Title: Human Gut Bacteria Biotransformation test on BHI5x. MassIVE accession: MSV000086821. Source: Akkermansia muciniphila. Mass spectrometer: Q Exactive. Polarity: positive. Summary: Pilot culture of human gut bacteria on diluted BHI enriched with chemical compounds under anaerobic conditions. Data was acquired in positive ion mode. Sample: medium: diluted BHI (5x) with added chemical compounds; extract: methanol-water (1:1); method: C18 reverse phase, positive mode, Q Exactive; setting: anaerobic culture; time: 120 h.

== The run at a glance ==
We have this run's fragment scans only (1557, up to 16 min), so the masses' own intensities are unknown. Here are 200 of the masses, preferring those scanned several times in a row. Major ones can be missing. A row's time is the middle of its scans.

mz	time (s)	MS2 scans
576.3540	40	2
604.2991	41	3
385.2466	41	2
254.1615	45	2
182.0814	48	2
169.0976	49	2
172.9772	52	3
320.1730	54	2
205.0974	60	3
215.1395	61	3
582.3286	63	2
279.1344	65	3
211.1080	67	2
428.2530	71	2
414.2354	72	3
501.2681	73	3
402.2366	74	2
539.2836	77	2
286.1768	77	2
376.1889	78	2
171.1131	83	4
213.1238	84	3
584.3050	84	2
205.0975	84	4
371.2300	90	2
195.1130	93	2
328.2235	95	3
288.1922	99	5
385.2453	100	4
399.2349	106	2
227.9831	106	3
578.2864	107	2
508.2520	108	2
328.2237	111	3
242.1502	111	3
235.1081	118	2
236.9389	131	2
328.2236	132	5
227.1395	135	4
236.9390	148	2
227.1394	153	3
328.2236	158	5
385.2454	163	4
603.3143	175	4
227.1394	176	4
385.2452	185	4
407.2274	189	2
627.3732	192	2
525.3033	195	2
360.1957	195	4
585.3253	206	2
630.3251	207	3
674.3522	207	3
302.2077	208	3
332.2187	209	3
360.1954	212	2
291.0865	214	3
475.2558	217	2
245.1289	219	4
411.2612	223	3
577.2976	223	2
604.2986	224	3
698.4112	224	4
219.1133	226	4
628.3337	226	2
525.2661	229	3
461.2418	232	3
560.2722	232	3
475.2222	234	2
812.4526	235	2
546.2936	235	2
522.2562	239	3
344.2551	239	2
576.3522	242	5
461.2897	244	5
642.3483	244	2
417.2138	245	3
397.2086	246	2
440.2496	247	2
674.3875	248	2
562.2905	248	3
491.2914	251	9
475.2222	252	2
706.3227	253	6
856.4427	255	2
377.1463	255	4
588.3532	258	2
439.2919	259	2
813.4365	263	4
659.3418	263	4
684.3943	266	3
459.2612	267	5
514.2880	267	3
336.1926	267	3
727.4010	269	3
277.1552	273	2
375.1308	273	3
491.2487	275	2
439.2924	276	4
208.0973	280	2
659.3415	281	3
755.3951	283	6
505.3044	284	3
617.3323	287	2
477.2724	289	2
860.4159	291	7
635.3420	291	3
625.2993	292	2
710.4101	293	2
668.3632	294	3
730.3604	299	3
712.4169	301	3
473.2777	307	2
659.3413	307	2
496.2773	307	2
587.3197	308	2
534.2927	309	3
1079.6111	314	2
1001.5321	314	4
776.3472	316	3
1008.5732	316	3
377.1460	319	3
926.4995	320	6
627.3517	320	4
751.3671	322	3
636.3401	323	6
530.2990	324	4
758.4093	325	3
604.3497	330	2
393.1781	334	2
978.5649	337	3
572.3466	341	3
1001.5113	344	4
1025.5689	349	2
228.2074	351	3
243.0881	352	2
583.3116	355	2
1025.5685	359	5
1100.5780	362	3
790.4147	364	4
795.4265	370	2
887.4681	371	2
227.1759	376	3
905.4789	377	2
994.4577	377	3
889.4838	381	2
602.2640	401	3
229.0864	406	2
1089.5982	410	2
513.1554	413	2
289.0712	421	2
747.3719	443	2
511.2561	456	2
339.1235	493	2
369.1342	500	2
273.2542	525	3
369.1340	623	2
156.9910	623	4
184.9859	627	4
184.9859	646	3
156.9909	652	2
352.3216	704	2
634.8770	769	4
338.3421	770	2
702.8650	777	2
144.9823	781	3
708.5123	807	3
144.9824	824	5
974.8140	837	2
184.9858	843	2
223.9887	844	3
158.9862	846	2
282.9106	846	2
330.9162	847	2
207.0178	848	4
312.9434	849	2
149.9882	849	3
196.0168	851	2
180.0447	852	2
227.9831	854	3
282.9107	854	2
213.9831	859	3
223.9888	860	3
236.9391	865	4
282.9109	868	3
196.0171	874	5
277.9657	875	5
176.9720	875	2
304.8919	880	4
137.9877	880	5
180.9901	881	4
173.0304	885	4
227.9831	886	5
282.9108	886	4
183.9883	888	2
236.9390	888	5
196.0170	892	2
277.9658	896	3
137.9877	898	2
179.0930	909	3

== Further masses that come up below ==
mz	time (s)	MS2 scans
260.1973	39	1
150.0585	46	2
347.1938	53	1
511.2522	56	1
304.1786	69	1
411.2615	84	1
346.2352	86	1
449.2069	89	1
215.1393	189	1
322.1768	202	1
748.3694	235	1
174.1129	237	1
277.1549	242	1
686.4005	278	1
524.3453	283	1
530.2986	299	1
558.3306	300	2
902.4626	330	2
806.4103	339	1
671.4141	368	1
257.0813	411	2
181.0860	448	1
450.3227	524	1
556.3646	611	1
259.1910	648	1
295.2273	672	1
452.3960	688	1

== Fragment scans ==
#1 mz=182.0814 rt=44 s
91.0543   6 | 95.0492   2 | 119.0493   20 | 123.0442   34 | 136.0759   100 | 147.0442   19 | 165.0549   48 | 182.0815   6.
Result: [M+H]+ of Tyrosine (C9H11NO3); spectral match. NC(Cc1ccc(O)cc1)C(=O)O.
Peak formulas, by exact mass:
91.0543 C7H7+ (loss of C2H5NO3)
95.0492 C6H7O+ (loss of C3H5NO2)
119.0493 C8H7O+ (loss of CH5NO2)
123.0442 C7H7O2+ (loss of C2H5NO)
136.0759 C8H10NO+ (loss of CH2O2)
147.0442 C9H7O2+ (loss of H2O + NH3)
165.0549 C9H9O3+ (loss of NH3)
182.0815 C9H12NO3+ precursor

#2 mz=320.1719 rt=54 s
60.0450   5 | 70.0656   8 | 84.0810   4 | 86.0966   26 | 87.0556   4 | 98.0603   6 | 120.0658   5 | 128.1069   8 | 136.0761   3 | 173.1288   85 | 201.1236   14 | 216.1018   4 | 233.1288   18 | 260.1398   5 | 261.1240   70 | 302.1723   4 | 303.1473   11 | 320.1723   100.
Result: [M+H]+ of C15H21N5O3; probably N=C(N)NCCCC1NC(=O)C(Cc2ccc(O)cc2)NC1=O or a near isomer.
Peak formulas, by exact mass:
60.0450 C2H6NO+
70.0656 C4H8N+
84.0810 C5H10N+
86.0966 C5H12N+
87.0556 C3H7N2O+
98.0603 C5H8NO+
120.0658 C4H10NO3+
128.1069 C7H14NO+ (loss of C8H8N4O2)
136.0761 C8H10NO+ (loss of C7H12N4O2)
173.1288 C8H17N2O2+ (loss of C7H5N3O)
201.1236 C9H17N2O3+ (loss of C6H5N3)
216.1018 C13H14NO2+ (loss of C2H8N4O)
233.1288 C13H17N2O2+ (loss of C2H5N3O)
260.1398 C14H18N3O2+ (loss of CH4N2O)
261.1240 C14H17N2O3+ (loss of CH5N3)
320.1723 C15H22N5O3+ precursor

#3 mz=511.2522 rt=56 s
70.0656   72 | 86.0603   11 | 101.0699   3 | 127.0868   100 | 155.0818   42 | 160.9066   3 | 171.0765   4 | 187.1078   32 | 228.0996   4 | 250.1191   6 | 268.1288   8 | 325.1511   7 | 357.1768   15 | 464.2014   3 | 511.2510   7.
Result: Tentatively CC(NC(=O)C1CCCN1C(=O)CNC(=O)C1CC(O)CN1C(=O)C1CCCN1C(=O)CN)C(=O)O or a related isomer (C22H34N6O8, [M+H]+). Likely class: Polypeptides.
Peak formulas, by exact mass:
70.0656 C4H8N+
86.0603 C4H8NO+
127.0868 C6H11N2O+
155.0818 C7H11N2O2+
171.0765 C7H11N2O3+
187.1078 C8H15N2O3+
250.1191 C12H16N3O3+
268.1288 C12H18N3O4+
325.1511 C14H21N4O5+ (loss of C8H14N2O3)
357.1768 C15H25N4O6+ (loss of C7H10N2O2)
511.2510 C22H35N6O8+ precursor

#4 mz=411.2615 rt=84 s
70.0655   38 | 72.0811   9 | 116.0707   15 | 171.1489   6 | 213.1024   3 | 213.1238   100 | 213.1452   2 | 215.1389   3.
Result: [M+H]+ of C20H34N4O5; probably CC(C)C(N)C(=O)NC(C(=O)N1CCCC1C(=O)N1CCCC1C(=O)O)C(C)C or a near isomer. Likely class: Polypeptides.
Peak formulas, by exact mass:
70.0655 C4H8N+
72.0811 C4H10N+
116.0707 C5H10NO2+
171.1489 C9H19N2O+
213.1238 C10H17N2O3+ (loss of C10H18N2O2)

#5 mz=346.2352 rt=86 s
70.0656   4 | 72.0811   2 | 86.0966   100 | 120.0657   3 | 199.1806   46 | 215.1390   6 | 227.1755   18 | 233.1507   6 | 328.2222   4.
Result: Tentatively Leu-Leu-Thr, CC(C)CC(N)C(=O)NC(CC(C)C)C(=O)NC(C(=O)O)C(C)O or a related isomer (C16H31N3O5, [M+H]+). Likely class: Polypeptides.
Peak formulas, by exact mass:
86.0966 C5H12N+
199.1806 C11H23N2O+ (loss of C5H9NO4)
215.1390 C10H19N2O3+ (loss of C6H13NO2)
227.1755 C12H23N2O2+ (loss of C4H9NO3)
233.1507 C10H21N2O4+ (loss of C6H11NO)

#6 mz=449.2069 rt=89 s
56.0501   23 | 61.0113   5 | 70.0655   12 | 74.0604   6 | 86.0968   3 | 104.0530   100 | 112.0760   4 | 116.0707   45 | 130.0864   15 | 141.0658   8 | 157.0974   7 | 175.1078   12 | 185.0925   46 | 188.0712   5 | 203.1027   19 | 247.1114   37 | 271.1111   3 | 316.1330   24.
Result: Tentatively CSCCC(NC(=O)C(NC(=O)C(N)C(C)O)C(C)O)C(=O)N1CCCC1C(=O)O or a related isomer (C18H32N4O7S, [M+H]+). Likely class: Carboxylic acids and derivatives.
Peak formulas, by exact mass:
56.0501 C3H6N+
61.0113 C2H5S+
70.0655 C4H8N+
74.0604 C3H8NO+
104.0530 C4H10NS+
112.0760 C6H10NO+
116.0707 C5H10NO2+
130.0864 C6H12NO2+
141.0658 C6H9N2O2+
157.0974 C7H13N2O2+
175.1078 C7H15N2O3+
185.0925 C8H13N2O3+
188.0712 C11H10NO2+
203.1027 C8H15N2O4+
247.1114 C10H19N2O3S+
316.1330 C13H22N3O4S+ (loss of C5H11NO3)

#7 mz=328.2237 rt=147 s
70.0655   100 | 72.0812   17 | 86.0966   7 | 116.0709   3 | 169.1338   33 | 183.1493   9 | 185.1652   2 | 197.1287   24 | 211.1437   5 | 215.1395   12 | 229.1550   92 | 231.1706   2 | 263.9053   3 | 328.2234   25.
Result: Tentatively Diprotin B, CC(C)CC(NC(=O)C1CCCN1C(=O)C(N)C(C)C)C(=O)O or a related isomer (C16H29N3O4, [M+H]+). Likely class: Carboxylic acids and derivatives.
Structure candidates for C16H29N3O4 [M+H]+, most likely first:
Diprotin B, CC(C)CC(NC(=O)C1CCCN1C(=O)C(N)C(C)C)C(=O)O: 0.30
CCC(C)C(NC(=O)C1CCCN1C(=O)C(N)C(C)C)C(=O)O: 0.11
other: 0.59
Peak formulas, by exact mass:
70.0655 C4H8N+
72.0812 C4H10N+
86.0966 C5H12N+
169.1338 C9H17N2O+ (loss of C7H13NO3)
183.1493 C10H19N2O+ (loss of C6H11NO3)
197.1287 C10H17N2O2+ (loss of C6H13NO2)
211.1437 C11H19N2O2+ (loss of C5H11NO2)
215.1395 C10H19N2O3+ (loss of C6H11NO)
229.1550 C11H21N2O3+ (loss of C5H9NO)
328.2234 C16H30N3O4+ precursor

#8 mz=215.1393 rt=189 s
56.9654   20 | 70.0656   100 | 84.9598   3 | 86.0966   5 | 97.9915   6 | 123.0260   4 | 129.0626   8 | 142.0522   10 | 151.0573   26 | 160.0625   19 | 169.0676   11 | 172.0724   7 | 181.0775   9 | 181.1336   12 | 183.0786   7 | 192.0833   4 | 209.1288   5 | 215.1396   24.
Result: Tentatively H-Pro-Val-OH, CC(C)C(NC(=O)C1CCCN1)C(=O)O or a related isomer (C10H18N2O3, [M+H]+). Likely class: Carboxylic acids and derivatives.
Peak formulas, by exact mass:
70.0656 C4H8N+ (loss of C6H11NO3)
86.0966 C5H12N+ (loss of C5H7NO3)
215.1396 C10H19N2O3+ precursor

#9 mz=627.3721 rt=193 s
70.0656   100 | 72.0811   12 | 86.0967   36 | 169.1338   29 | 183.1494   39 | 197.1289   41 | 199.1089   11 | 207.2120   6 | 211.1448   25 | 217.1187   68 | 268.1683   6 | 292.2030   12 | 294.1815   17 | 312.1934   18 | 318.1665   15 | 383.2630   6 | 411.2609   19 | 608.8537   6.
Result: Tentatively CCC(C)C(NC(=O)C1CCCN1C(=O)C(N)C(C)C)C(=O)NC(C(=O)N1CCCC1C(=O)NC(C(=O)O)C(C)O)C(C)O or a related isomer (C29H50N6O9, [M+H]+). Likely class: Polypeptides.
Structure candidates for C29H50N6O9 [M+H]+, most likely first:
CCC(C)C(NC(=O)C1CCCN1C(=O)C(N)C(C)C)C(=O)NC(C(=O)N1CCCC1C(=O)NC(C(=O)O)C(C)O)C(C)O: 0.12
CC(C)CC(NC(=O)C1CCCN1C(=O)C(N)C(C)C)C(=O)NC(C(=O)N1CCCC1C(=O)NC(C(=O)O)C(C)O)C(C)O (in silico): 0.03
other: 0.85
Peak formulas, by exact mass:
70.0656 C4H8N+
72.0811 C4H10N+
86.0967 C5H12N+
169.1338 C9H17N2O+
183.1494 C10H19N2O+
197.1289 C10H17N2O2+
199.1089 C9H15N2O3+
207.2120 C15H27+
211.1448 C11H19N2O2+
217.1187 C9H17N2O4+
292.2030 C16H26N3O2+
294.1815 C15H24N3O3+
312.1934 C17H28O5+•
318.1665 C13H24N3O6+
411.2609 C20H35N4O5+

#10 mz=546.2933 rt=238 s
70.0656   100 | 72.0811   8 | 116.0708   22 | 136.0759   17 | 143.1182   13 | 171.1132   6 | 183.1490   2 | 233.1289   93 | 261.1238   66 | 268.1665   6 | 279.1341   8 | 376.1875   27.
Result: Tentatively CC(N)C(=O)NC(C(=O)N1CCCC1C(=O)NC(Cc1ccc(O)cc1)C(=O)N1CCCC1C(=O)O)C(C)C or a related isomer (C27H39N5O7, [M+H]+). Likely class: Polypeptides.
Peak formulas, by exact mass:
70.0656 C4H8N+
72.0811 C4H10N+
116.0708 C5H10NO2+
136.0759 C8H10NO+
143.1182 C7H15N2O+
171.1132 C8H15N2O2+
233.1289 C13H17N2O2+
261.1238 C14H17N2O3+
268.1665 C13H22N3O3+
279.1341 C14H19N2O4+
376.1875 C19H26N3O5+ (loss of C8H14N2O2)

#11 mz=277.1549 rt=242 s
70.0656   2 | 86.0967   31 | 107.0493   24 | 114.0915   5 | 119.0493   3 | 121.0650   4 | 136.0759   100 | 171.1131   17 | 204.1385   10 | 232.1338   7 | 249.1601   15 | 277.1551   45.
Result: [M+H]+, C15H20N2O3, CC(C)CC1NC(=O)C(Cc2ccc(O)cc2)NC1=O, Cyclo(Tyr-Leu) [level 2] A positional isomer or stereoisomer could give the same spectrum. Compound class: Organic acids and derivatives > Carboxylic acids and derivatives.
Peak formulas, by exact mass:
86.0967 C5H12N+ (loss of C10H9NO3)
107.0493 C7H7O+ (loss of C8H14N2O2)
114.0915 C6H12NO+ (loss of C9H9NO2)
119.0493 C8H7O+ (loss of C7H14N2O2)
121.0650 C8H9O+ (loss of C7H12N2O2)
136.0759 C8H10NO+ (loss of C7H11NO2)
171.1131 C8H15N2O2+ (loss of C7H6O)
204.1385 C13H18NO+ (loss of C2H3NO2)
232.1338 C14H18NO2+ (loss of CH3NO)
249.1601 C14H21N2O2+ (loss of CO)
277.1551 C15H21N2O3+ precursor

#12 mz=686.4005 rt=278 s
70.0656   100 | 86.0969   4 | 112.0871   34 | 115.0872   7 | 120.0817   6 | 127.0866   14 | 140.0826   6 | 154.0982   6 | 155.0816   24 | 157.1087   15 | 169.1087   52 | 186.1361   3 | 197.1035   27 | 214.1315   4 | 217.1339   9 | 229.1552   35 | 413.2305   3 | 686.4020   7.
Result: Tentatively CCC(C)C(NC(=O)C1CCCN1C(=O)C(Cc1ccccc1)NC(=O)C1CCCN1C(=O)CNC(=O)C(N)CCCNC(=N)N)C(=O)O or a related isomer (C33H51N9O7, [M+H]+). Likely class: Polypeptides.
Peak formulas, by exact mass:
70.0656 C4H8N+
112.0871 C5H10N3+
115.0872 C5H11N2O+
120.0817 C8H10N+
127.0866 C6H11N2O+
140.0826 C6H10N3O+
154.0982 C7H12N3O+
155.0816 C7H11N2O2+
157.1087 C6H13N4O+
169.1087 C7H13N4O+
197.1035 C8H13N4O2+
217.1339 C13H17N2O+
229.1552 C11H21N2O3+
686.4020 C33H52N9O7+ precursor

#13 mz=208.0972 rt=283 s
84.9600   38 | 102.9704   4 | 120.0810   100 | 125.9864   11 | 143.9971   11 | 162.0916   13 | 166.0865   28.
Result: [M+H]+, C11H13NO3, CC(=O)NC(Cc1ccccc1)C(=O)O, N-acetylphenylalanine [level 2]. Compound class: Carboxylic acids and derivatives.
Peak formulas, by exact mass:
120.0810 C8H10N+ phenylalanine immonium
162.0916 C10H12NO+ (loss of CH2O2)
166.0865 C9H12NO2+ (loss of C2H2O)

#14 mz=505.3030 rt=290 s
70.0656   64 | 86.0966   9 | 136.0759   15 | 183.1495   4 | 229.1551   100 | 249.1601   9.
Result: Tentatively CCC(C)C(NC(=O)C1CCCN1C(=O)C(NC(=O)C(N)Cc1ccc(O)cc1)C(C)CC)C(=O)O or a related isomer (C26H40N4O6, [M+H]+).
Peak formulas, by exact mass:
70.0656 C4H8N+
86.0966 C5H12N+
136.0759 C8H10NO+
229.1551 C11H21N2O3+
249.1601 C14H21N2O2+

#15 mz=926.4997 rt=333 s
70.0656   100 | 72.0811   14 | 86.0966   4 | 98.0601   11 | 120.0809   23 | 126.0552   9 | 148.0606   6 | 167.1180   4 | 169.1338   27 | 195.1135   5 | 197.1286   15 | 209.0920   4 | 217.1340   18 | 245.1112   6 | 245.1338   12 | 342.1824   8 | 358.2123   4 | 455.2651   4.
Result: Tentatively CCC(C)C(NC(=O)C(Cc1ccccc1)NC(=O)C1CCCN1C(=O)C1CCCN1C(=O)C(N)C(C)C)C(=O)NC(CCC(N)=O)C(=O)N1CCCC1C(=O)NC(CCC(=O)O)C(=O)O or a related isomer (C45H67N9O12, [M+H]+).
Structure candidates for C45H67N9O12 [M+H]+, most likely first:
CCC(C)C(NC(=O)C(Cc1ccccc1)NC(=O)C1CCCN1C(=O)C1CCCN1C(=O)C(N)C(C)C)C(=O)NC(CCC(N)=O)C(=O)N1CCCC1C(=O)NC(CCC(=O)O)C(=O)O: 0.15
CC(C)CC(NC(=O)C(Cc1ccccc1)NC(=O)C1CCCN1C(=O)C1CCCN1C(=O)C(N)C(C)C)C(=O)NC(CCC(N)=O)C(=O)N1CCCC1C(=O)NC(CCC(=O)O)C(=O)O (in silico): 0.04
other: 0.81
Peak formulas, by exact mass:
70.0656 C4H8N+
72.0811 C4H10N+
86.0966 C5H12N+
98.0601 C5H8NO+
120.0809 C8H10N+
126.0552 C6H8NO2+
148.0606 C5H10NO4+
167.1180 C9H15N2O+
169.1338 C9H17N2O+
195.1135 C10H15N2O2+
197.1286 C10H17N2O2+
217.1340 C13H17N2O+
245.1338 C19H17+
342.1824 C19H24N3O3+

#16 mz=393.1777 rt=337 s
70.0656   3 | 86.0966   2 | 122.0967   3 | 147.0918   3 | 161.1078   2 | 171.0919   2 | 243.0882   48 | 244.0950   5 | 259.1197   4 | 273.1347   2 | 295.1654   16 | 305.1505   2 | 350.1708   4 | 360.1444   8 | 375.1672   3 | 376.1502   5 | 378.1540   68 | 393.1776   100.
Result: [M+H]+ of C18H24N4O6, probably Cc1cc2c(cc1C)N(CC(O)C(O)C(O)CO)c1[nH]c(=O)[nH]c(=O)c1N2C.
Structure candidates for C18H24N4O6 [M+H]+, most likely first:
Cc1cc2c(cc1C)N(CC(O)C(O)C(O)CO)c1[nH]c(=O)[nH]c(=O)c1N2C: 0.72
other: 0.28
Peak formulas, by exact mass:
70.0656 C4H8N+
122.0967 C8H12N+
243.0882 C12H11N4O2+ (loss of C6H14O4)
259.1197 C13H15N4O2+ (loss of C5H10O4)
295.1654 C15H23N2O4+ (loss of C3H2N2O2)
350.1708 C17H24N3O5+ (loss of HNCO)
360.1444 C17H20N4O5+•
375.1672 C18H23N4O5+ (loss of H2O)
376.1502 C18H22N3O6+ (loss of NH3)
378.1540 C17H22N4O6+•
393.1776 C18H25N4O6+ precursor

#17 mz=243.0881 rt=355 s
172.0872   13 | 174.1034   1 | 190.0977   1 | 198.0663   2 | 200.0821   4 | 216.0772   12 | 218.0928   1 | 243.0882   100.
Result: lumichrome, C12H10N4O2, [M+H]+, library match (level 2). SMILES Cc1cc2nc3nc(O)nc(O)c3nc2cc1C No standard was run, so an isomer is possible. Class: Organoheterocyclic compounds / Pteridines and derivatives.
Peak formulas, by exact mass:
172.0872 C10H10N3+ (loss of C2HNO2)
198.0663 C11H8N3O+ (loss of CH3NO)
200.0821 C11H10N3O+ (loss of HNCO)
216.0772 C11H10N3O2+ (loss of HCN)
243.0882 C12H11N4O2+ precursor

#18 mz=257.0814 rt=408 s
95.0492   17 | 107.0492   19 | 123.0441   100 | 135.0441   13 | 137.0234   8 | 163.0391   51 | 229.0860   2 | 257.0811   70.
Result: Neutral formula C15H12O4 ([M+H]+); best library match Dihydrodaidzein, SMILES O=C1c2ccc(O)cc2OCC1c1ccc(O)cc1.
Peak formulas, by exact mass:
95.0492 C6H7O+ (loss of C9H6O3)
107.0492 C7H7O+ (loss of C8H6O3)
123.0441 C7H7O2+ (loss of C8H6O2)
135.0441 C8H7O2+ (loss of C7H6O2)
137.0234 C7H5O3+ (loss of C8H8O)
163.0391 C9H7O3+ (loss of C6H6O)
229.0860 C14H13O3+ (loss of CO)
257.0811 C15H13O4+ precursor

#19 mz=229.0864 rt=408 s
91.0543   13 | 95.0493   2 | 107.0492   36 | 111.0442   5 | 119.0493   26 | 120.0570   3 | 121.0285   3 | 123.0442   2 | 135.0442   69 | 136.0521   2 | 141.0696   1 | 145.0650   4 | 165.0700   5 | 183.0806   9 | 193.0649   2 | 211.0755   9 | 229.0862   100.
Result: [M+H]+ of C14H12O3, probably O=C1C=C(C=Cc2ccc(O)cc2)C=C(O)C1. Likely class: Stilbenes.
Structure candidates for C14H12O3 [M+H]+, most likely first:
O=C1C=C(C=Cc2ccc(O)cc2)C=C(O)C1: 0.75
other: 0.25
Peak formulas, by exact mass:
91.0543 C7H7+ benzyl/tropylium
107.0492 C7H7O+ (loss of C7H6O2)
111.0442 C6H7O2+ (loss of C8H6O)
119.0493 C8H7O+ (loss of C6H6O2)
135.0442 C8H7O2+ (loss of C6H6O)
145.0650 C10H9O+ (loss of C4H4O2)
165.0700 C13H9+ (loss of CH2O2 + H2O)
183.0806 C13H11O+ (loss of CH2O2)
211.0755 C14H11O2+ (loss of H2O)
229.0862 C14H13O3+ precursor

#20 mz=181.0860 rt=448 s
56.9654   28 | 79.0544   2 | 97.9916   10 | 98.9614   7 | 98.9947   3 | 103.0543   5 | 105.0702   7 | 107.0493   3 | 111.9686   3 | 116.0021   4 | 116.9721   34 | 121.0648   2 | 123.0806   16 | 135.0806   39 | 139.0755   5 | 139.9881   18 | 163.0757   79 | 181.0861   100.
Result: [M+H]+ of C10H12O3; best candidate, uncertain: 1-acetyl-2,4-dimethoxybenzene, COc1ccc(C(C)=O)c(OC)c1. Likely class: Organooxygen compounds.
Structure candidates for C10H12O3 [M+H]+, most likely first:
1-acetyl-2,4-dimethoxybenzene, COc1ccc(C(C)=O)c(OC)c1: 0.63
2',6'-Dimethoxyacetophenone, COc1cccc(OC)c1C(C)=O: 0.09
COc1cc(C)c(C(C)=O)c(O)c1: 0.07
1-(2-hydroxy-6-methoxy-4-methylphenyl)ethan-1-one, COc1cc(C)cc(O)c1C(C)=O: 0.03
other: 0.18
Peak formulas, by exact mass:
103.0543 C8H7+ (loss of C2H6O3)
105.0702 C8H9+ (loss of C2H4O3)
123.0806 C8H11O+ (loss of C2H2O2)
135.0806 C9H11O+ (loss of CH2O2)
139.0755 C8H11O2+ (loss of C2H2O)
163.0757 C10H11O2+ (loss of H2O)
181.0861 C10H13O3+ precursor

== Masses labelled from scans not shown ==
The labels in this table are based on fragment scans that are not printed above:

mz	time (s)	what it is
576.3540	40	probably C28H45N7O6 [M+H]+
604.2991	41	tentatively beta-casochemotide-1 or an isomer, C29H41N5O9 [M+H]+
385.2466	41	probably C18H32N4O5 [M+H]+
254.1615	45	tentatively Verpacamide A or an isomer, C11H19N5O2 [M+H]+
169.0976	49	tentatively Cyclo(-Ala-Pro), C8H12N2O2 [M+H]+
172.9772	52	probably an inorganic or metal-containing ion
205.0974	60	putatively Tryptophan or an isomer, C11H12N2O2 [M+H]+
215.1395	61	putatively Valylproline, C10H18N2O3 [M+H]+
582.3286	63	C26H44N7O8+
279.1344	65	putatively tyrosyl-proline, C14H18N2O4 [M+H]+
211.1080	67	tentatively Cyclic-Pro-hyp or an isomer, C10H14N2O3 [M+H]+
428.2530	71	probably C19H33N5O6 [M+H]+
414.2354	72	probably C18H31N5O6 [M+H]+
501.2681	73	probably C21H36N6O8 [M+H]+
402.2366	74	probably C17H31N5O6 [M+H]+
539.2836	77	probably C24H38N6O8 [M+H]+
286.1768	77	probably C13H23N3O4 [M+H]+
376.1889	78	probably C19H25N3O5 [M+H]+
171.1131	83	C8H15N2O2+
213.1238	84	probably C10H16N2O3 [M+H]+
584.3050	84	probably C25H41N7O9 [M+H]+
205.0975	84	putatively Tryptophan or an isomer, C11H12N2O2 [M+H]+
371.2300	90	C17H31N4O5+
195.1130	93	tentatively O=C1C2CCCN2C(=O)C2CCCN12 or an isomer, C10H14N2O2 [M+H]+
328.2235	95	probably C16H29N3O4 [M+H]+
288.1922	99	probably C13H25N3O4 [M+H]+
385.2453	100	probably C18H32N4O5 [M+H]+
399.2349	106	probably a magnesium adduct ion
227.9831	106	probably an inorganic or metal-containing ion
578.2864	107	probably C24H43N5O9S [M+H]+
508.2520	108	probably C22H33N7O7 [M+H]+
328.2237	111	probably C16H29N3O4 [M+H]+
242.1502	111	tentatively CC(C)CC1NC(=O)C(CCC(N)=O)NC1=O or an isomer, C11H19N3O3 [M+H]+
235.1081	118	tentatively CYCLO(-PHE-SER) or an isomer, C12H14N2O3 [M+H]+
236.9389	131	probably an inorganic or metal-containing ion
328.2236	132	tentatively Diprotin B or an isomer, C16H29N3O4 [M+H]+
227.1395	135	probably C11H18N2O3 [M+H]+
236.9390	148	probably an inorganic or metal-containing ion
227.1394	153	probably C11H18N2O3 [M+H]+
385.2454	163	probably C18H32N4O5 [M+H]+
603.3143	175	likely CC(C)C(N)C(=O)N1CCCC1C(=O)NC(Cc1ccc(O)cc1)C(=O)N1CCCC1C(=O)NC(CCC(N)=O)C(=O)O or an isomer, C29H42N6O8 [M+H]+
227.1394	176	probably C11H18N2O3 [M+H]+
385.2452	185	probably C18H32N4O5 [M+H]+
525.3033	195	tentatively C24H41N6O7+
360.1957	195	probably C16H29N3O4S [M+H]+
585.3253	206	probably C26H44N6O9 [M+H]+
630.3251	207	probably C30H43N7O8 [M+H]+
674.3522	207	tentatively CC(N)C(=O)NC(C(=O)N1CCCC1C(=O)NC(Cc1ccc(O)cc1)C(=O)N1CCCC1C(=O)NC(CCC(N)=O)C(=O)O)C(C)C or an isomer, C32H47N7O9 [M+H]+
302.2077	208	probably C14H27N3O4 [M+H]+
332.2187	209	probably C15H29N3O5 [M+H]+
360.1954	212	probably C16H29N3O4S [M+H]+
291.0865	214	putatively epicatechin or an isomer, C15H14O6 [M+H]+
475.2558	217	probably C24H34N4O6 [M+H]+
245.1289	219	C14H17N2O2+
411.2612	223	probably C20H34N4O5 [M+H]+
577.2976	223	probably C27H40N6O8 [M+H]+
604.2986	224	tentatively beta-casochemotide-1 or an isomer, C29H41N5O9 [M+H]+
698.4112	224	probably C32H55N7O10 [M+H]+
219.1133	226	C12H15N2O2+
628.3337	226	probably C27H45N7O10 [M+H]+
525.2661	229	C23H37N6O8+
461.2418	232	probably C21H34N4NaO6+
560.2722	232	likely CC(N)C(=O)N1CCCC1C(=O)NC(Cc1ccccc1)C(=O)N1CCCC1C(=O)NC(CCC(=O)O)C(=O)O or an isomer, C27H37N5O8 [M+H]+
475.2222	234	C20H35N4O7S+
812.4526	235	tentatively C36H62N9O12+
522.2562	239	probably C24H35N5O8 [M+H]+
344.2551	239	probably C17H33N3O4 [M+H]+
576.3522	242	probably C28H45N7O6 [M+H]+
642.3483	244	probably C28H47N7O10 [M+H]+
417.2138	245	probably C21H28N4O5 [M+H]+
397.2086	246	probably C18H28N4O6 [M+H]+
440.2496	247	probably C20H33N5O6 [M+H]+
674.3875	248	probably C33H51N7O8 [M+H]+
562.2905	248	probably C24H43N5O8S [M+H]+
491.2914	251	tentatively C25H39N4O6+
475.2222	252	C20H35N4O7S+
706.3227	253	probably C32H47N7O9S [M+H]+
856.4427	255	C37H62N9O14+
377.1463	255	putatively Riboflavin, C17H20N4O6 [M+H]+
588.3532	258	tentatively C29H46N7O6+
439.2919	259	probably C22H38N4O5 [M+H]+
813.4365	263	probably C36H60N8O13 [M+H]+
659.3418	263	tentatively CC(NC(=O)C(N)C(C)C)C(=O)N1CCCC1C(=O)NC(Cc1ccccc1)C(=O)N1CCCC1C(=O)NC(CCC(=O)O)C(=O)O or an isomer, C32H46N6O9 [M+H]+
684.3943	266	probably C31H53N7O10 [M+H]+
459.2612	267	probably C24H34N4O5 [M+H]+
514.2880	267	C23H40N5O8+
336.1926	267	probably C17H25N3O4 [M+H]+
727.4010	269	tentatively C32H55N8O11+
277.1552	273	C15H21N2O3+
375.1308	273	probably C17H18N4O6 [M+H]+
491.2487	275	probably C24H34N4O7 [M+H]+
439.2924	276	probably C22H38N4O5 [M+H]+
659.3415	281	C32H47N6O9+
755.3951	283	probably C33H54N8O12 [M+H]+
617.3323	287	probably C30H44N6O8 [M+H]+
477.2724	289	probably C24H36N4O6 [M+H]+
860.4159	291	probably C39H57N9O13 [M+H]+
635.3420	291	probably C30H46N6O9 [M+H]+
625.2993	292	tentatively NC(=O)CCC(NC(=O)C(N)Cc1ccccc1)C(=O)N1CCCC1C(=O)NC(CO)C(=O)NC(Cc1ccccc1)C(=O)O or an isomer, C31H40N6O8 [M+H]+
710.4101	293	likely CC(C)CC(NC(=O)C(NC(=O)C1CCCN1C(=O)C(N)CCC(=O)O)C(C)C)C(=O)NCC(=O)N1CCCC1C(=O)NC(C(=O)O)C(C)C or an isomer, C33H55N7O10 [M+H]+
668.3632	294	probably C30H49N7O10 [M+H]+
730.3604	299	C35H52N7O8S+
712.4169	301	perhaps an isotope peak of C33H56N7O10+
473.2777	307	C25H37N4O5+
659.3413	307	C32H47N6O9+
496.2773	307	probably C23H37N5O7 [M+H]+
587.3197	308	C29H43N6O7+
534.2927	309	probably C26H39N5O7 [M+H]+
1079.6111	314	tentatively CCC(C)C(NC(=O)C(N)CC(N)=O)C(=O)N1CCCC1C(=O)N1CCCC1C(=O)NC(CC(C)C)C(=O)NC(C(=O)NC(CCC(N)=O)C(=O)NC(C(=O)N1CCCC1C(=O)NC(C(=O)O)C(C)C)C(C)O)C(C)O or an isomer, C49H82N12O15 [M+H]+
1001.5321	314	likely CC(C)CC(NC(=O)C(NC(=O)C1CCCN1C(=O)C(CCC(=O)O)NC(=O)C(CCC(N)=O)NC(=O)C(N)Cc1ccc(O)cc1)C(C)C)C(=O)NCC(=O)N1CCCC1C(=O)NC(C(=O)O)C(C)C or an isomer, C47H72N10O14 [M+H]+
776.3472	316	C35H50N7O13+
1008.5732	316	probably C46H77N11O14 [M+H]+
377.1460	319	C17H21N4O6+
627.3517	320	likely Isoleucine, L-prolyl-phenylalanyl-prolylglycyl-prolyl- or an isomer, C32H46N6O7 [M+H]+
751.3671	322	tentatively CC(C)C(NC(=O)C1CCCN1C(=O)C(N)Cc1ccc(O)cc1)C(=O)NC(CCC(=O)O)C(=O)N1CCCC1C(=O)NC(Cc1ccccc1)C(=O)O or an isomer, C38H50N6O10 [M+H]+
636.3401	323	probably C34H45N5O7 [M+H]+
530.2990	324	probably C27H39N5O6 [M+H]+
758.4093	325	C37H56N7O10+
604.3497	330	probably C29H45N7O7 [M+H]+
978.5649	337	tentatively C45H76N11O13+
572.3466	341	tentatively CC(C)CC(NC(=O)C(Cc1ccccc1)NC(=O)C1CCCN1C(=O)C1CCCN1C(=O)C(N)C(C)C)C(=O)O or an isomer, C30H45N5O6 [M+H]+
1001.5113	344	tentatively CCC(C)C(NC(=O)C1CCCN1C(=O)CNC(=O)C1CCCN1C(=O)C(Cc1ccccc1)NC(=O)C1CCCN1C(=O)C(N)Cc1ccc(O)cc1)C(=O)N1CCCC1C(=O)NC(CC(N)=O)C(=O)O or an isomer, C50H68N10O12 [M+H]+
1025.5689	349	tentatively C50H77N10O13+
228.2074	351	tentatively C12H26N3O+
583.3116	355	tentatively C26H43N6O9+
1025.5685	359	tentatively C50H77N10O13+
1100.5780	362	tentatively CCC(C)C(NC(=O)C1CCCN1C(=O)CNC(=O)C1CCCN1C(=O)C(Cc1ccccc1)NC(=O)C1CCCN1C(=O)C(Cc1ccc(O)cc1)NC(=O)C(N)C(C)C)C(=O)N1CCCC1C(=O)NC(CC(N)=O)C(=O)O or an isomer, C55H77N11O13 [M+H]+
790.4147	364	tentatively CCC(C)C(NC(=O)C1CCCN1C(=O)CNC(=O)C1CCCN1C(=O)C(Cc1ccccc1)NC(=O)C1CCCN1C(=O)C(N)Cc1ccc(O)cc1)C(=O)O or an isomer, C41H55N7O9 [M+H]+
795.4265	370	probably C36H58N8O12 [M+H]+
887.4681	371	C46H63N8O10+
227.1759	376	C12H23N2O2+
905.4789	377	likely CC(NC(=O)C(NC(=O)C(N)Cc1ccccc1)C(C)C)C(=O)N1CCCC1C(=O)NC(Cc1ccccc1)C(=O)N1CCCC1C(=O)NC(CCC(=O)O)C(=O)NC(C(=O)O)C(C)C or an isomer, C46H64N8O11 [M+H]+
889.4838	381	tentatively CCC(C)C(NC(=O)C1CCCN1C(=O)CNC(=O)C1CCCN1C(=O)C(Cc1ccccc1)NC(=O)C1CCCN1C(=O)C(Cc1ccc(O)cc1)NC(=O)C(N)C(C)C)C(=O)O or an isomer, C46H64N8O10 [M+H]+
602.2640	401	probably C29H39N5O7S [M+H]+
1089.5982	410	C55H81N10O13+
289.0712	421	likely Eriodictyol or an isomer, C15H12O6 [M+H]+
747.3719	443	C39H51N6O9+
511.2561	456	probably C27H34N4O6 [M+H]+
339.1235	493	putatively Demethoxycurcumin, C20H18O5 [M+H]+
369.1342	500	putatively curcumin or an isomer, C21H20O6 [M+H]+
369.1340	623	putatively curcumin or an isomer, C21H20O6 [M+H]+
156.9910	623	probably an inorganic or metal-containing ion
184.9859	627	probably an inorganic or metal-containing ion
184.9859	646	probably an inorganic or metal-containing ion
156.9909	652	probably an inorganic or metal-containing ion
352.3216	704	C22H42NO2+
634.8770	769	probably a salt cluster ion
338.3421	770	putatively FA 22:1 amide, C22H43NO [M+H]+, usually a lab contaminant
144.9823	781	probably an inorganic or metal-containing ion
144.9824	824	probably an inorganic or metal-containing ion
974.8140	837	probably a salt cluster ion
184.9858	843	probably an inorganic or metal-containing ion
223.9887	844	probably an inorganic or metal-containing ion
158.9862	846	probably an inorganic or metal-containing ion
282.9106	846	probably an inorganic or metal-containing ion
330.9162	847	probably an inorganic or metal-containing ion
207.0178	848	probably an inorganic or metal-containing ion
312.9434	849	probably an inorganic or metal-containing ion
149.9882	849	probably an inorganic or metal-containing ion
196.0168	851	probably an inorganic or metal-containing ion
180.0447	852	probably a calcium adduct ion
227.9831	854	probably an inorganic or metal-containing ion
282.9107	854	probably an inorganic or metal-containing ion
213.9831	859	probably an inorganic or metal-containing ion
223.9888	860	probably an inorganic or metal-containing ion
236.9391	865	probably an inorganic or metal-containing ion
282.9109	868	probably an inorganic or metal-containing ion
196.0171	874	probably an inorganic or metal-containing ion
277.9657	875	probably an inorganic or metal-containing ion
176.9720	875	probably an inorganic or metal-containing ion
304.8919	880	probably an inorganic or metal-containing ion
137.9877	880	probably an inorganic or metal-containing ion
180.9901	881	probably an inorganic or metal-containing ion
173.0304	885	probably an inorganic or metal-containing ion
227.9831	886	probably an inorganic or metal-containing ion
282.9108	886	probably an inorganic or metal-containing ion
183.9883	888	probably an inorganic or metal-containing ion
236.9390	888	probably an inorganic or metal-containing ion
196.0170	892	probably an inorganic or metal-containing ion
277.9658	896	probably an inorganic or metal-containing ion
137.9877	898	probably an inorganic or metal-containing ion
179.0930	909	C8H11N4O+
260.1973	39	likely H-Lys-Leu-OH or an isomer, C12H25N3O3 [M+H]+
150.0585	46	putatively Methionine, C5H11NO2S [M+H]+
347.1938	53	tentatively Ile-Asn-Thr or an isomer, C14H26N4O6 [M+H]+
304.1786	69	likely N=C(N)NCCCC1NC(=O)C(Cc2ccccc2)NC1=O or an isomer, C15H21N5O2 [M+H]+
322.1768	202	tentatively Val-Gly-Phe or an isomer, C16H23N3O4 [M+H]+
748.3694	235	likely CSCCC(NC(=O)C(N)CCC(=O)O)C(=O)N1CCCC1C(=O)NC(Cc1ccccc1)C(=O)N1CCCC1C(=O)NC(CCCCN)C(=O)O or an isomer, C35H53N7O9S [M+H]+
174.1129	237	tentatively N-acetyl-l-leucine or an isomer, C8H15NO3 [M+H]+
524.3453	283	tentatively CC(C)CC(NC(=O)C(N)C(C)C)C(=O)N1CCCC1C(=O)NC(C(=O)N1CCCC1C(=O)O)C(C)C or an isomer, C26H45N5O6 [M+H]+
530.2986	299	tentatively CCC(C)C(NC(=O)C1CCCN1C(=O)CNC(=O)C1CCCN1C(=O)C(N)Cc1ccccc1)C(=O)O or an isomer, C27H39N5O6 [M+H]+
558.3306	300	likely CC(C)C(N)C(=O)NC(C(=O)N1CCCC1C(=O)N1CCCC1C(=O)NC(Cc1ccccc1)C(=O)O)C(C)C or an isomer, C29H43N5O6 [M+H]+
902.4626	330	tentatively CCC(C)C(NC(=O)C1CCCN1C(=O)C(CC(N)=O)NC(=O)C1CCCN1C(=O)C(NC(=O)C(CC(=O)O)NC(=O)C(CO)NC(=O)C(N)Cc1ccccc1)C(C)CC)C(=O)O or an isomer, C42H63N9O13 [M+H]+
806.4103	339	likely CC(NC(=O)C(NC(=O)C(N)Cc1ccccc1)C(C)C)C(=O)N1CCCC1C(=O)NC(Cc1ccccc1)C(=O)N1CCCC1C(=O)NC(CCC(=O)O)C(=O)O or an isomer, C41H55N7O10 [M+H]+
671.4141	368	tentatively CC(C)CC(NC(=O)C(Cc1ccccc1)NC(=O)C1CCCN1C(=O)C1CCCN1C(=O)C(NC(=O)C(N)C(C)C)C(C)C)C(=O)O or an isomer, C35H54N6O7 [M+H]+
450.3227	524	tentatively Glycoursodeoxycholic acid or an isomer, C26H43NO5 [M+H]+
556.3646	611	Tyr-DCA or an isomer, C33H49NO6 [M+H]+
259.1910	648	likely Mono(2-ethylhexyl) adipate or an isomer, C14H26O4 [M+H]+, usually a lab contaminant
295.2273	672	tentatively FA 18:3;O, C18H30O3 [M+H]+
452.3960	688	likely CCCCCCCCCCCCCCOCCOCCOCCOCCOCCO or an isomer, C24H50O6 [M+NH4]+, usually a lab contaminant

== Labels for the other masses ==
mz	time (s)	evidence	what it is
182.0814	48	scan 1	putatively Tyrosine, C9H11NO3 [M+H]+
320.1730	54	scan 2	likely N=C(N)NCCCC1NC(=O)C(Cc2ccc(O)cc2)NC1=O or an isomer, C15H21N5O3 [M+H]+
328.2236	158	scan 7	tentatively Diprotin B or an isomer, C16H29N3O4 [M+H]+
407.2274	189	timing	probably [M+Na]+ of the molecule that gives 385.2452 (C18H32N4O5)
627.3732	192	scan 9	tentatively CCC(C)C(NC(=O)C1CCCN1C(=O)C(N)C(C)C)C(=O)NC(C(=O)N1CCCC1C(=O)NC(C(=O)O)C(C)O)C(C)O or an isomer, C29H50N6O9 [M+H]+
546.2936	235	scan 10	tentatively CC(N)C(=O)NC(C(=O)N1CCCC1C(=O)NC(Cc1ccc(O)cc1)C(=O)N1CCCC1C(=O)O)C(C)C or an isomer, C27H39N5O7 [M+H]+
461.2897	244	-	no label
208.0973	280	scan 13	putatively N-acetylphenylalanine, C11H13NO3 [M+H]+
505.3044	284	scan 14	tentatively CCC(C)C(NC(=O)C1CCCN1C(=O)C(NC(=O)C(N)Cc1ccc(O)cc1)C(C)CC)C(=O)O or an isomer, C26H40N4O6 [M+H]+
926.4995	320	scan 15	tentatively CCC(C)C(NC(=O)C(Cc1ccccc1)NC(=O)C1CCCN1C(=O)C1CCCN1C(=O)C(N)C(C)C)C(=O)NC(CCC(N)=O)C(=O)N1CCCC1C(=O)NC(CCC(=O)O)C(=O)O or an isomer, C45H67N9O12 [M+H]+
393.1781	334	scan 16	likely Cc1cc2c(cc1C)N(CC(O)C(O)C(O)CO)c1[nH]c(=O)[nH]c(=O)c1N2C, C18H24N4O6 [M+H]+
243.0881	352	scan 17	putatively lumichrome, C12H10N4O2 [M+H]+
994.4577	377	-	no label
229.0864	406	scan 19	likely O=C1C=C(C=Cc2ccc(O)cc2)C=C(O)C1, C14H12O3 [M+H]+
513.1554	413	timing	probably [2M+H]+ of the molecule that gives 257.0813 (putatively Dihydrodaidzein)
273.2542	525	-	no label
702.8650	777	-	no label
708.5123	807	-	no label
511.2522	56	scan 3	tentatively CC(NC(=O)C1CCCN1C(=O)CNC(=O)C1CC(O)CN1C(=O)C1CCCN1C(=O)CN)C(=O)O or an isomer, C22H34N6O8 [M+H]+
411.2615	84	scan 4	likely CC(C)C(N)C(=O)NC(C(=O)N1CCCC1C(=O)N1CCCC1C(=O)O)C(C)C or an isomer, C20H34N4O5 [M+H]+
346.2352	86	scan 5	tentatively Leu-Leu-Thr or an isomer, C16H31N3O5 [M+H]+
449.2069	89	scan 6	tentatively CSCCC(NC(=O)C(NC(=O)C(N)C(C)O)C(C)O)C(=O)N1CCCC1C(=O)O or an isomer, C18H32N4O7S [M+H]+
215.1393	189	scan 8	tentatively H-Pro-Val-OH or an isomer, C10H18N2O3 [M+H]+
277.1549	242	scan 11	putatively Cyclo(Tyr-Leu) or an isomer, C15H20N2O3 [M+H]+
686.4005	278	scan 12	tentatively CCC(C)C(NC(=O)C1CCCN1C(=O)C(Cc1ccccc1)NC(=O)C1CCCN1C(=O)CNC(=O)C(N)CCCNC(=N)N)C(=O)O or an isomer, C33H51N9O7 [M+H]+
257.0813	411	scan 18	putatively Dihydrodaidzein, C15H12O4 [M+H]+
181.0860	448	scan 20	tentatively 1-acetyl-2,4-dimethoxybenzene, C10H12O3 [M+H]+

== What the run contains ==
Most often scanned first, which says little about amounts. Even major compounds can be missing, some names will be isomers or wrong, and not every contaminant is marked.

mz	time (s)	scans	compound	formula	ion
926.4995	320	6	tentatively CCC(C)C(NC(=O)C(Cc1ccccc1)NC(=O)C1CCCN1C(=O)C1CCCN1C(=O)C(N)C(C)C)C(=O)NC(CCC(N)=O)C(=O)N1CCCC1C(=O)NC(CCC(=O)O)C(=O)O or an isomer	C45H67N9O12	[M+H]+
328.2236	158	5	tentatively Diprotin B or an isomer	C16H29N3O4	[M+H]+
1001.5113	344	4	tentatively CCC(C)C(NC(=O)C1CCCN1C(=O)CNC(=O)C1CCCN1C(=O)C(Cc1ccccc1)NC(=O)C1CCCN1C(=O)C(N)Cc1ccc(O)cc1)C(=O)N1CCCC1C(=O)NC(CC(N)=O)C(=O)O or an isomer	C50H68N10O12	[M+H]+
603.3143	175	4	likely CC(C)C(N)C(=O)N1CCCC1C(=O)NC(Cc1ccc(O)cc1)C(=O)N1CCCC1C(=O)NC(CCC(N)=O)C(=O)O or an isomer	C29H42N6O8	[M+H]+
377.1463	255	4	putatively Riboflavin	C17H20N4O6	[M+H]+
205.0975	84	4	putatively Tryptophan or an isomer	C11H12N2O2	[M+H]+
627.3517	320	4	likely Isoleucine, L-prolyl-phenylalanyl-prolylglycyl-prolyl- or an isomer	C32H46N6O7	[M+H]+
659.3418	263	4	tentatively CC(NC(=O)C(N)C(C)C)C(=O)N1CCCC1C(=O)NC(Cc1ccccc1)C(=O)N1CCCC1C(=O)NC(CCC(=O)O)C(=O)O or an isomer	C32H46N6O9	[M+H]+
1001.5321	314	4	likely CC(C)CC(NC(=O)C(NC(=O)C1CCCN1C(=O)C(CCC(=O)O)NC(=O)C(CCC(N)=O)NC(=O)C(N)Cc1ccc(O)cc1)C(C)C)C(=O)NCC(=O)N1CCCC1C(=O)NC(C(=O)O)C(C)C or an isomer	C47H72N10O14	[M+H]+
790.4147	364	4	tentatively CCC(C)C(NC(=O)C1CCCN1C(=O)CNC(=O)C1CCCN1C(=O)C(Cc1ccccc1)NC(=O)C1CCCN1C(=O)C(N)Cc1ccc(O)cc1)C(=O)O or an isomer	C41H55N7O9	[M+H]+
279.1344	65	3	putatively tyrosyl-proline	C14H18N2O4	[M+H]+
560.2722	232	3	likely CC(N)C(=O)N1CCCC1C(=O)NC(Cc1ccccc1)C(=O)N1CCCC1C(=O)NC(CCC(=O)O)C(=O)O or an isomer	C27H37N5O8	[M+H]+
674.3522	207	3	tentatively CC(N)C(=O)NC(C(=O)N1CCCC1C(=O)NC(Cc1ccc(O)cc1)C(=O)N1CCCC1C(=O)NC(CCC(N)=O)C(=O)O)C(C)C or an isomer	C32H47N7O9	[M+H]+
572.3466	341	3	tentatively CC(C)CC(NC(=O)C(Cc1ccccc1)NC(=O)C1CCCN1C(=O)C1CCCN1C(=O)C(N)C(C)C)C(=O)O or an isomer	C30H45N5O6	[M+H]+
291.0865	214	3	putatively epicatechin or an isomer	C15H14O6	[M+H]+
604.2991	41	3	tentatively beta-casochemotide-1 or an isomer	C29H41N5O9	[M+H]+
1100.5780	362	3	tentatively CCC(C)C(NC(=O)C1CCCN1C(=O)CNC(=O)C1CCCN1C(=O)C(Cc1ccccc1)NC(=O)C1CCCN1C(=O)C(Cc1ccc(O)cc1)NC(=O)C(N)C(C)C)C(=O)N1CCCC1C(=O)NC(CC(N)=O)C(=O)O or an isomer	C55H77N11O13	[M+H]+
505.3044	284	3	tentatively CCC(C)C(NC(=O)C1CCCN1C(=O)C(NC(=O)C(N)Cc1ccc(O)cc1)C(C)CC)C(=O)O or an isomer	C26H40N4O6	[M+H]+
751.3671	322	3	tentatively CC(C)C(NC(=O)C1CCCN1C(=O)C(N)Cc1ccc(O)cc1)C(=O)NC(CCC(=O)O)C(=O)N1CCCC1C(=O)NC(Cc1ccccc1)C(=O)O or an isomer	C38H50N6O10	[M+H]+
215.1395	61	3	putatively Valylproline	C10H18N2O3	[M+H]+
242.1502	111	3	tentatively CC(C)CC1NC(=O)C(CCC(N)=O)NC1=O or an isomer	C11H19N3O3	[M+H]+
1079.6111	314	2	tentatively CCC(C)C(NC(=O)C(N)CC(N)=O)C(=O)N1CCCC1C(=O)N1CCCC1C(=O)NC(CC(C)C)C(=O)NC(C(=O)NC(CCC(N)=O)C(=O)NC(C(=O)N1CCCC1C(=O)NC(C(=O)O)C(C)C)C(C)O)C(C)O or an isomer	C49H82N12O15	[M+H]+
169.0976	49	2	tentatively Cyclo(-Ala-Pro)	C8H12N2O2	[M+H]+
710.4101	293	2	likely CC(C)CC(NC(=O)C(NC(=O)C1CCCN1C(=O)C(N)CCC(=O)O)C(C)C)C(=O)NCC(=O)N1CCCC1C(=O)NC(C(=O)O)C(C)C or an isomer	C33H55N7O10	[M+H]+
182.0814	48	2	putatively Tyrosine	C9H11NO3	[M+H]+
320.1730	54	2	likely N=C(N)NCCCC1NC(=O)C(Cc2ccc(O)cc2)NC1=O or an isomer	C15H21N5O3	[M+H]+
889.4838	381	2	tentatively CCC(C)C(NC(=O)C1CCCN1C(=O)CNC(=O)C1CCCN1C(=O)C(Cc1ccccc1)NC(=O)C1CCCN1C(=O)C(Cc1ccc(O)cc1)NC(=O)C(N)C(C)C)C(=O)O or an isomer	C46H64N8O10	[M+H]+
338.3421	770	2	putatively FA 22:1 amide, usually a lab contaminant	C22H43NO	[M+H]+
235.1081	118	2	tentatively CYCLO(-PHE-SER) or an isomer	C12H14N2O3	[M+H]+
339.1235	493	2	putatively Demethoxycurcumin	C20H18O5	[M+H]+
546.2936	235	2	tentatively CC(N)C(=O)NC(C(=O)N1CCCC1C(=O)NC(Cc1ccc(O)cc1)C(=O)N1CCCC1C(=O)O)C(C)C or an isomer	C27H39N5O7	[M+H]+
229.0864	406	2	likely O=C1C=C(C=Cc2ccc(O)cc2)C=C(O)C1	C14H12O3	[M+H]+
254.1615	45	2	tentatively Verpacamide A or an isomer	C11H19N5O2	[M+H]+
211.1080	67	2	tentatively Cyclic-Pro-hyp or an isomer	C10H14N2O3	[M+H]+
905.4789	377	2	likely CC(NC(=O)C(NC(=O)C(N)Cc1ccccc1)C(C)C)C(=O)N1CCCC1C(=O)NC(Cc1ccccc1)C(=O)N1CCCC1C(=O)NC(CCC(=O)O)C(=O)NC(C(=O)O)C(C)C or an isomer	C46H64N8O11	[M+H]+
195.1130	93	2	tentatively O=C1C2CCCN2C(=O)C2CCCN12 or an isomer	C10H14N2O2	[M+H]+
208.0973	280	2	putatively N-acetylphenylalanine	C11H13NO3	[M+H]+
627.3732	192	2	tentatively CCC(C)C(NC(=O)C1CCCN1C(=O)C(N)C(C)C)C(=O)NC(C(=O)N1CCCC1C(=O)NC(C(=O)O)C(C)O)C(C)O or an isomer	C29H50N6O9	[M+H]+
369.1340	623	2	putatively curcumin or an isomer	C21H20O6	[M+H]+
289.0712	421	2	likely Eriodictyol or an isomer	C15H12O6	[M+H]+
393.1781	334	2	likely Cc1cc2c(cc1C)N(CC(O)C(O)C(O)CO)c1[nH]c(=O)[nH]c(=O)c1N2C	C18H24N4O6	[M+H]+
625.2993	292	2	tentatively NC(=O)CCC(NC(=O)C(N)Cc1ccccc1)C(=O)N1CCCC1C(=O)NC(CO)C(=O)NC(Cc1ccccc1)C(=O)O or an isomer	C31H40N6O8	[M+H]+
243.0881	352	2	putatively lumichrome	C12H10N4O2	[M+H]+
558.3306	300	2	likely CC(C)C(N)C(=O)NC(C(=O)N1CCCC1C(=O)N1CCCC1C(=O)NC(Cc1ccccc1)C(=O)O)C(C)C or an isomer	C29H43N5O6	[M+H]+
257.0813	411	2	putatively Dihydrodaidzein	C15H12O4	[M+H]+
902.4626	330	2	tentatively CCC(C)C(NC(=O)C1CCCN1C(=O)C(CC(N)=O)NC(=O)C1CCCN1C(=O)C(NC(=O)C(CC(=O)O)NC(=O)C(CO)NC(=O)C(N)Cc1ccccc1)C(C)CC)C(=O)O or an isomer	C42H63N9O13	[M+H]+
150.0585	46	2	putatively Methionine	C5H11NO2S	[M+H]+
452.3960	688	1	likely CCCCCCCCCCCCCCOCCOCCOCCOCCOCCO or an isomer, usually a lab contaminant	C24H50O6	[M+NH4]+
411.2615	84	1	likely CC(C)C(N)C(=O)NC(C(=O)N1CCCC1C(=O)N1CCCC1C(=O)O)C(C)C or an isomer	C20H34N4O5	[M+H]+
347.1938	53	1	tentatively Ile-Asn-Thr or an isomer	C14H26N4O6	[M+H]+
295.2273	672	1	tentatively FA 18:3;O	C18H30O3	[M+H]+
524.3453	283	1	tentatively CC(C)CC(NC(=O)C(N)C(C)C)C(=O)N1CCCC1C(=O)NC(C(=O)N1CCCC1C(=O)O)C(C)C or an isomer	C26H45N5O6	[M+H]+
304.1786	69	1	likely N=C(N)NCCCC1NC(=O)C(Cc2ccccc2)NC1=O or an isomer	C15H21N5O2	[M+H]+
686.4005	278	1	tentatively CCC(C)C(NC(=O)C1CCCN1C(=O)C(Cc1ccccc1)NC(=O)C1CCCN1C(=O)CNC(=O)C(N)CCCNC(=N)N)C(=O)O or an isomer	C33H51N9O7	[M+H]+
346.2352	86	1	tentatively Leu-Leu-Thr or an isomer	C16H31N3O5	[M+H]+
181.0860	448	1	tentatively 1-acetyl-2,4-dimethoxybenzene	C10H12O3	[M+H]+
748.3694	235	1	likely CSCCC(NC(=O)C(N)CCC(=O)O)C(=O)N1CCCC1C(=O)NC(Cc1ccccc1)C(=O)N1CCCC1C(=O)NC(CCCCN)C(=O)O or an isomer	C35H53N7O9S	[M+H]+
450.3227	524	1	tentatively Glycoursodeoxycholic acid or an isomer	C26H43NO5	[M+H]+
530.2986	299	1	tentatively CCC(C)C(NC(=O)C1CCCN1C(=O)CNC(=O)C1CCCN1C(=O)C(N)Cc1ccccc1)C(=O)O or an isomer	C27H39N5O6	[M+H]+
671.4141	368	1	tentatively CC(C)CC(NC(=O)C(Cc1ccccc1)NC(=O)C1CCCN1C(=O)C1CCCN1C(=O)C(NC(=O)C(N)C(C)C)C(C)C)C(=O)O or an isomer	C35H54N6O7	[M+H]+
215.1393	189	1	tentatively H-Pro-Val-OH or an isomer	C10H18N2O3	[M+H]+
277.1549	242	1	putatively Cyclo(Tyr-Leu) or an isomer	C15H20N2O3	[M+H]+
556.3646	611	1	Tyr-DCA or an isomer	C33H49NO6	[M+H]+
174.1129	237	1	tentatively N-acetyl-l-leucine or an isomer	C8H15NO3	[M+H]+
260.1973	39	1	likely H-Lys-Leu-OH or an isomer	C12H25N3O3	[M+H]+
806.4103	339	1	likely CC(NC(=O)C(NC(=O)C(N)Cc1ccccc1)C(C)C)C(=O)N1CCCC1C(=O)NC(Cc1ccccc1)C(=O)N1CCCC1C(=O)NC(CCC(=O)O)C(=O)O or an isomer	C41H55N7O10	[M+H]+
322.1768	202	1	tentatively Val-Gly-Phe or an isomer	C16H23N3O4	[M+H]+
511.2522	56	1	tentatively CC(NC(=O)C1CCCN1C(=O)CNC(=O)C1CC(O)CN1C(=O)C1CCCN1C(=O)CN)C(=O)O or an isomer	C22H34N6O8	[M+H]+
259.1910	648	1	likely Mono(2-ethylhexyl) adipate or an isomer, usually a lab contaminant	C14H26O4	[M+H]+
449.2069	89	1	tentatively CSCCC(NC(=O)C(NC(=O)C(N)C(C)O)C(C)O)C(=O)N1CCCC1C(=O)O or an isomer	C18H32N4O7S	[M+H]+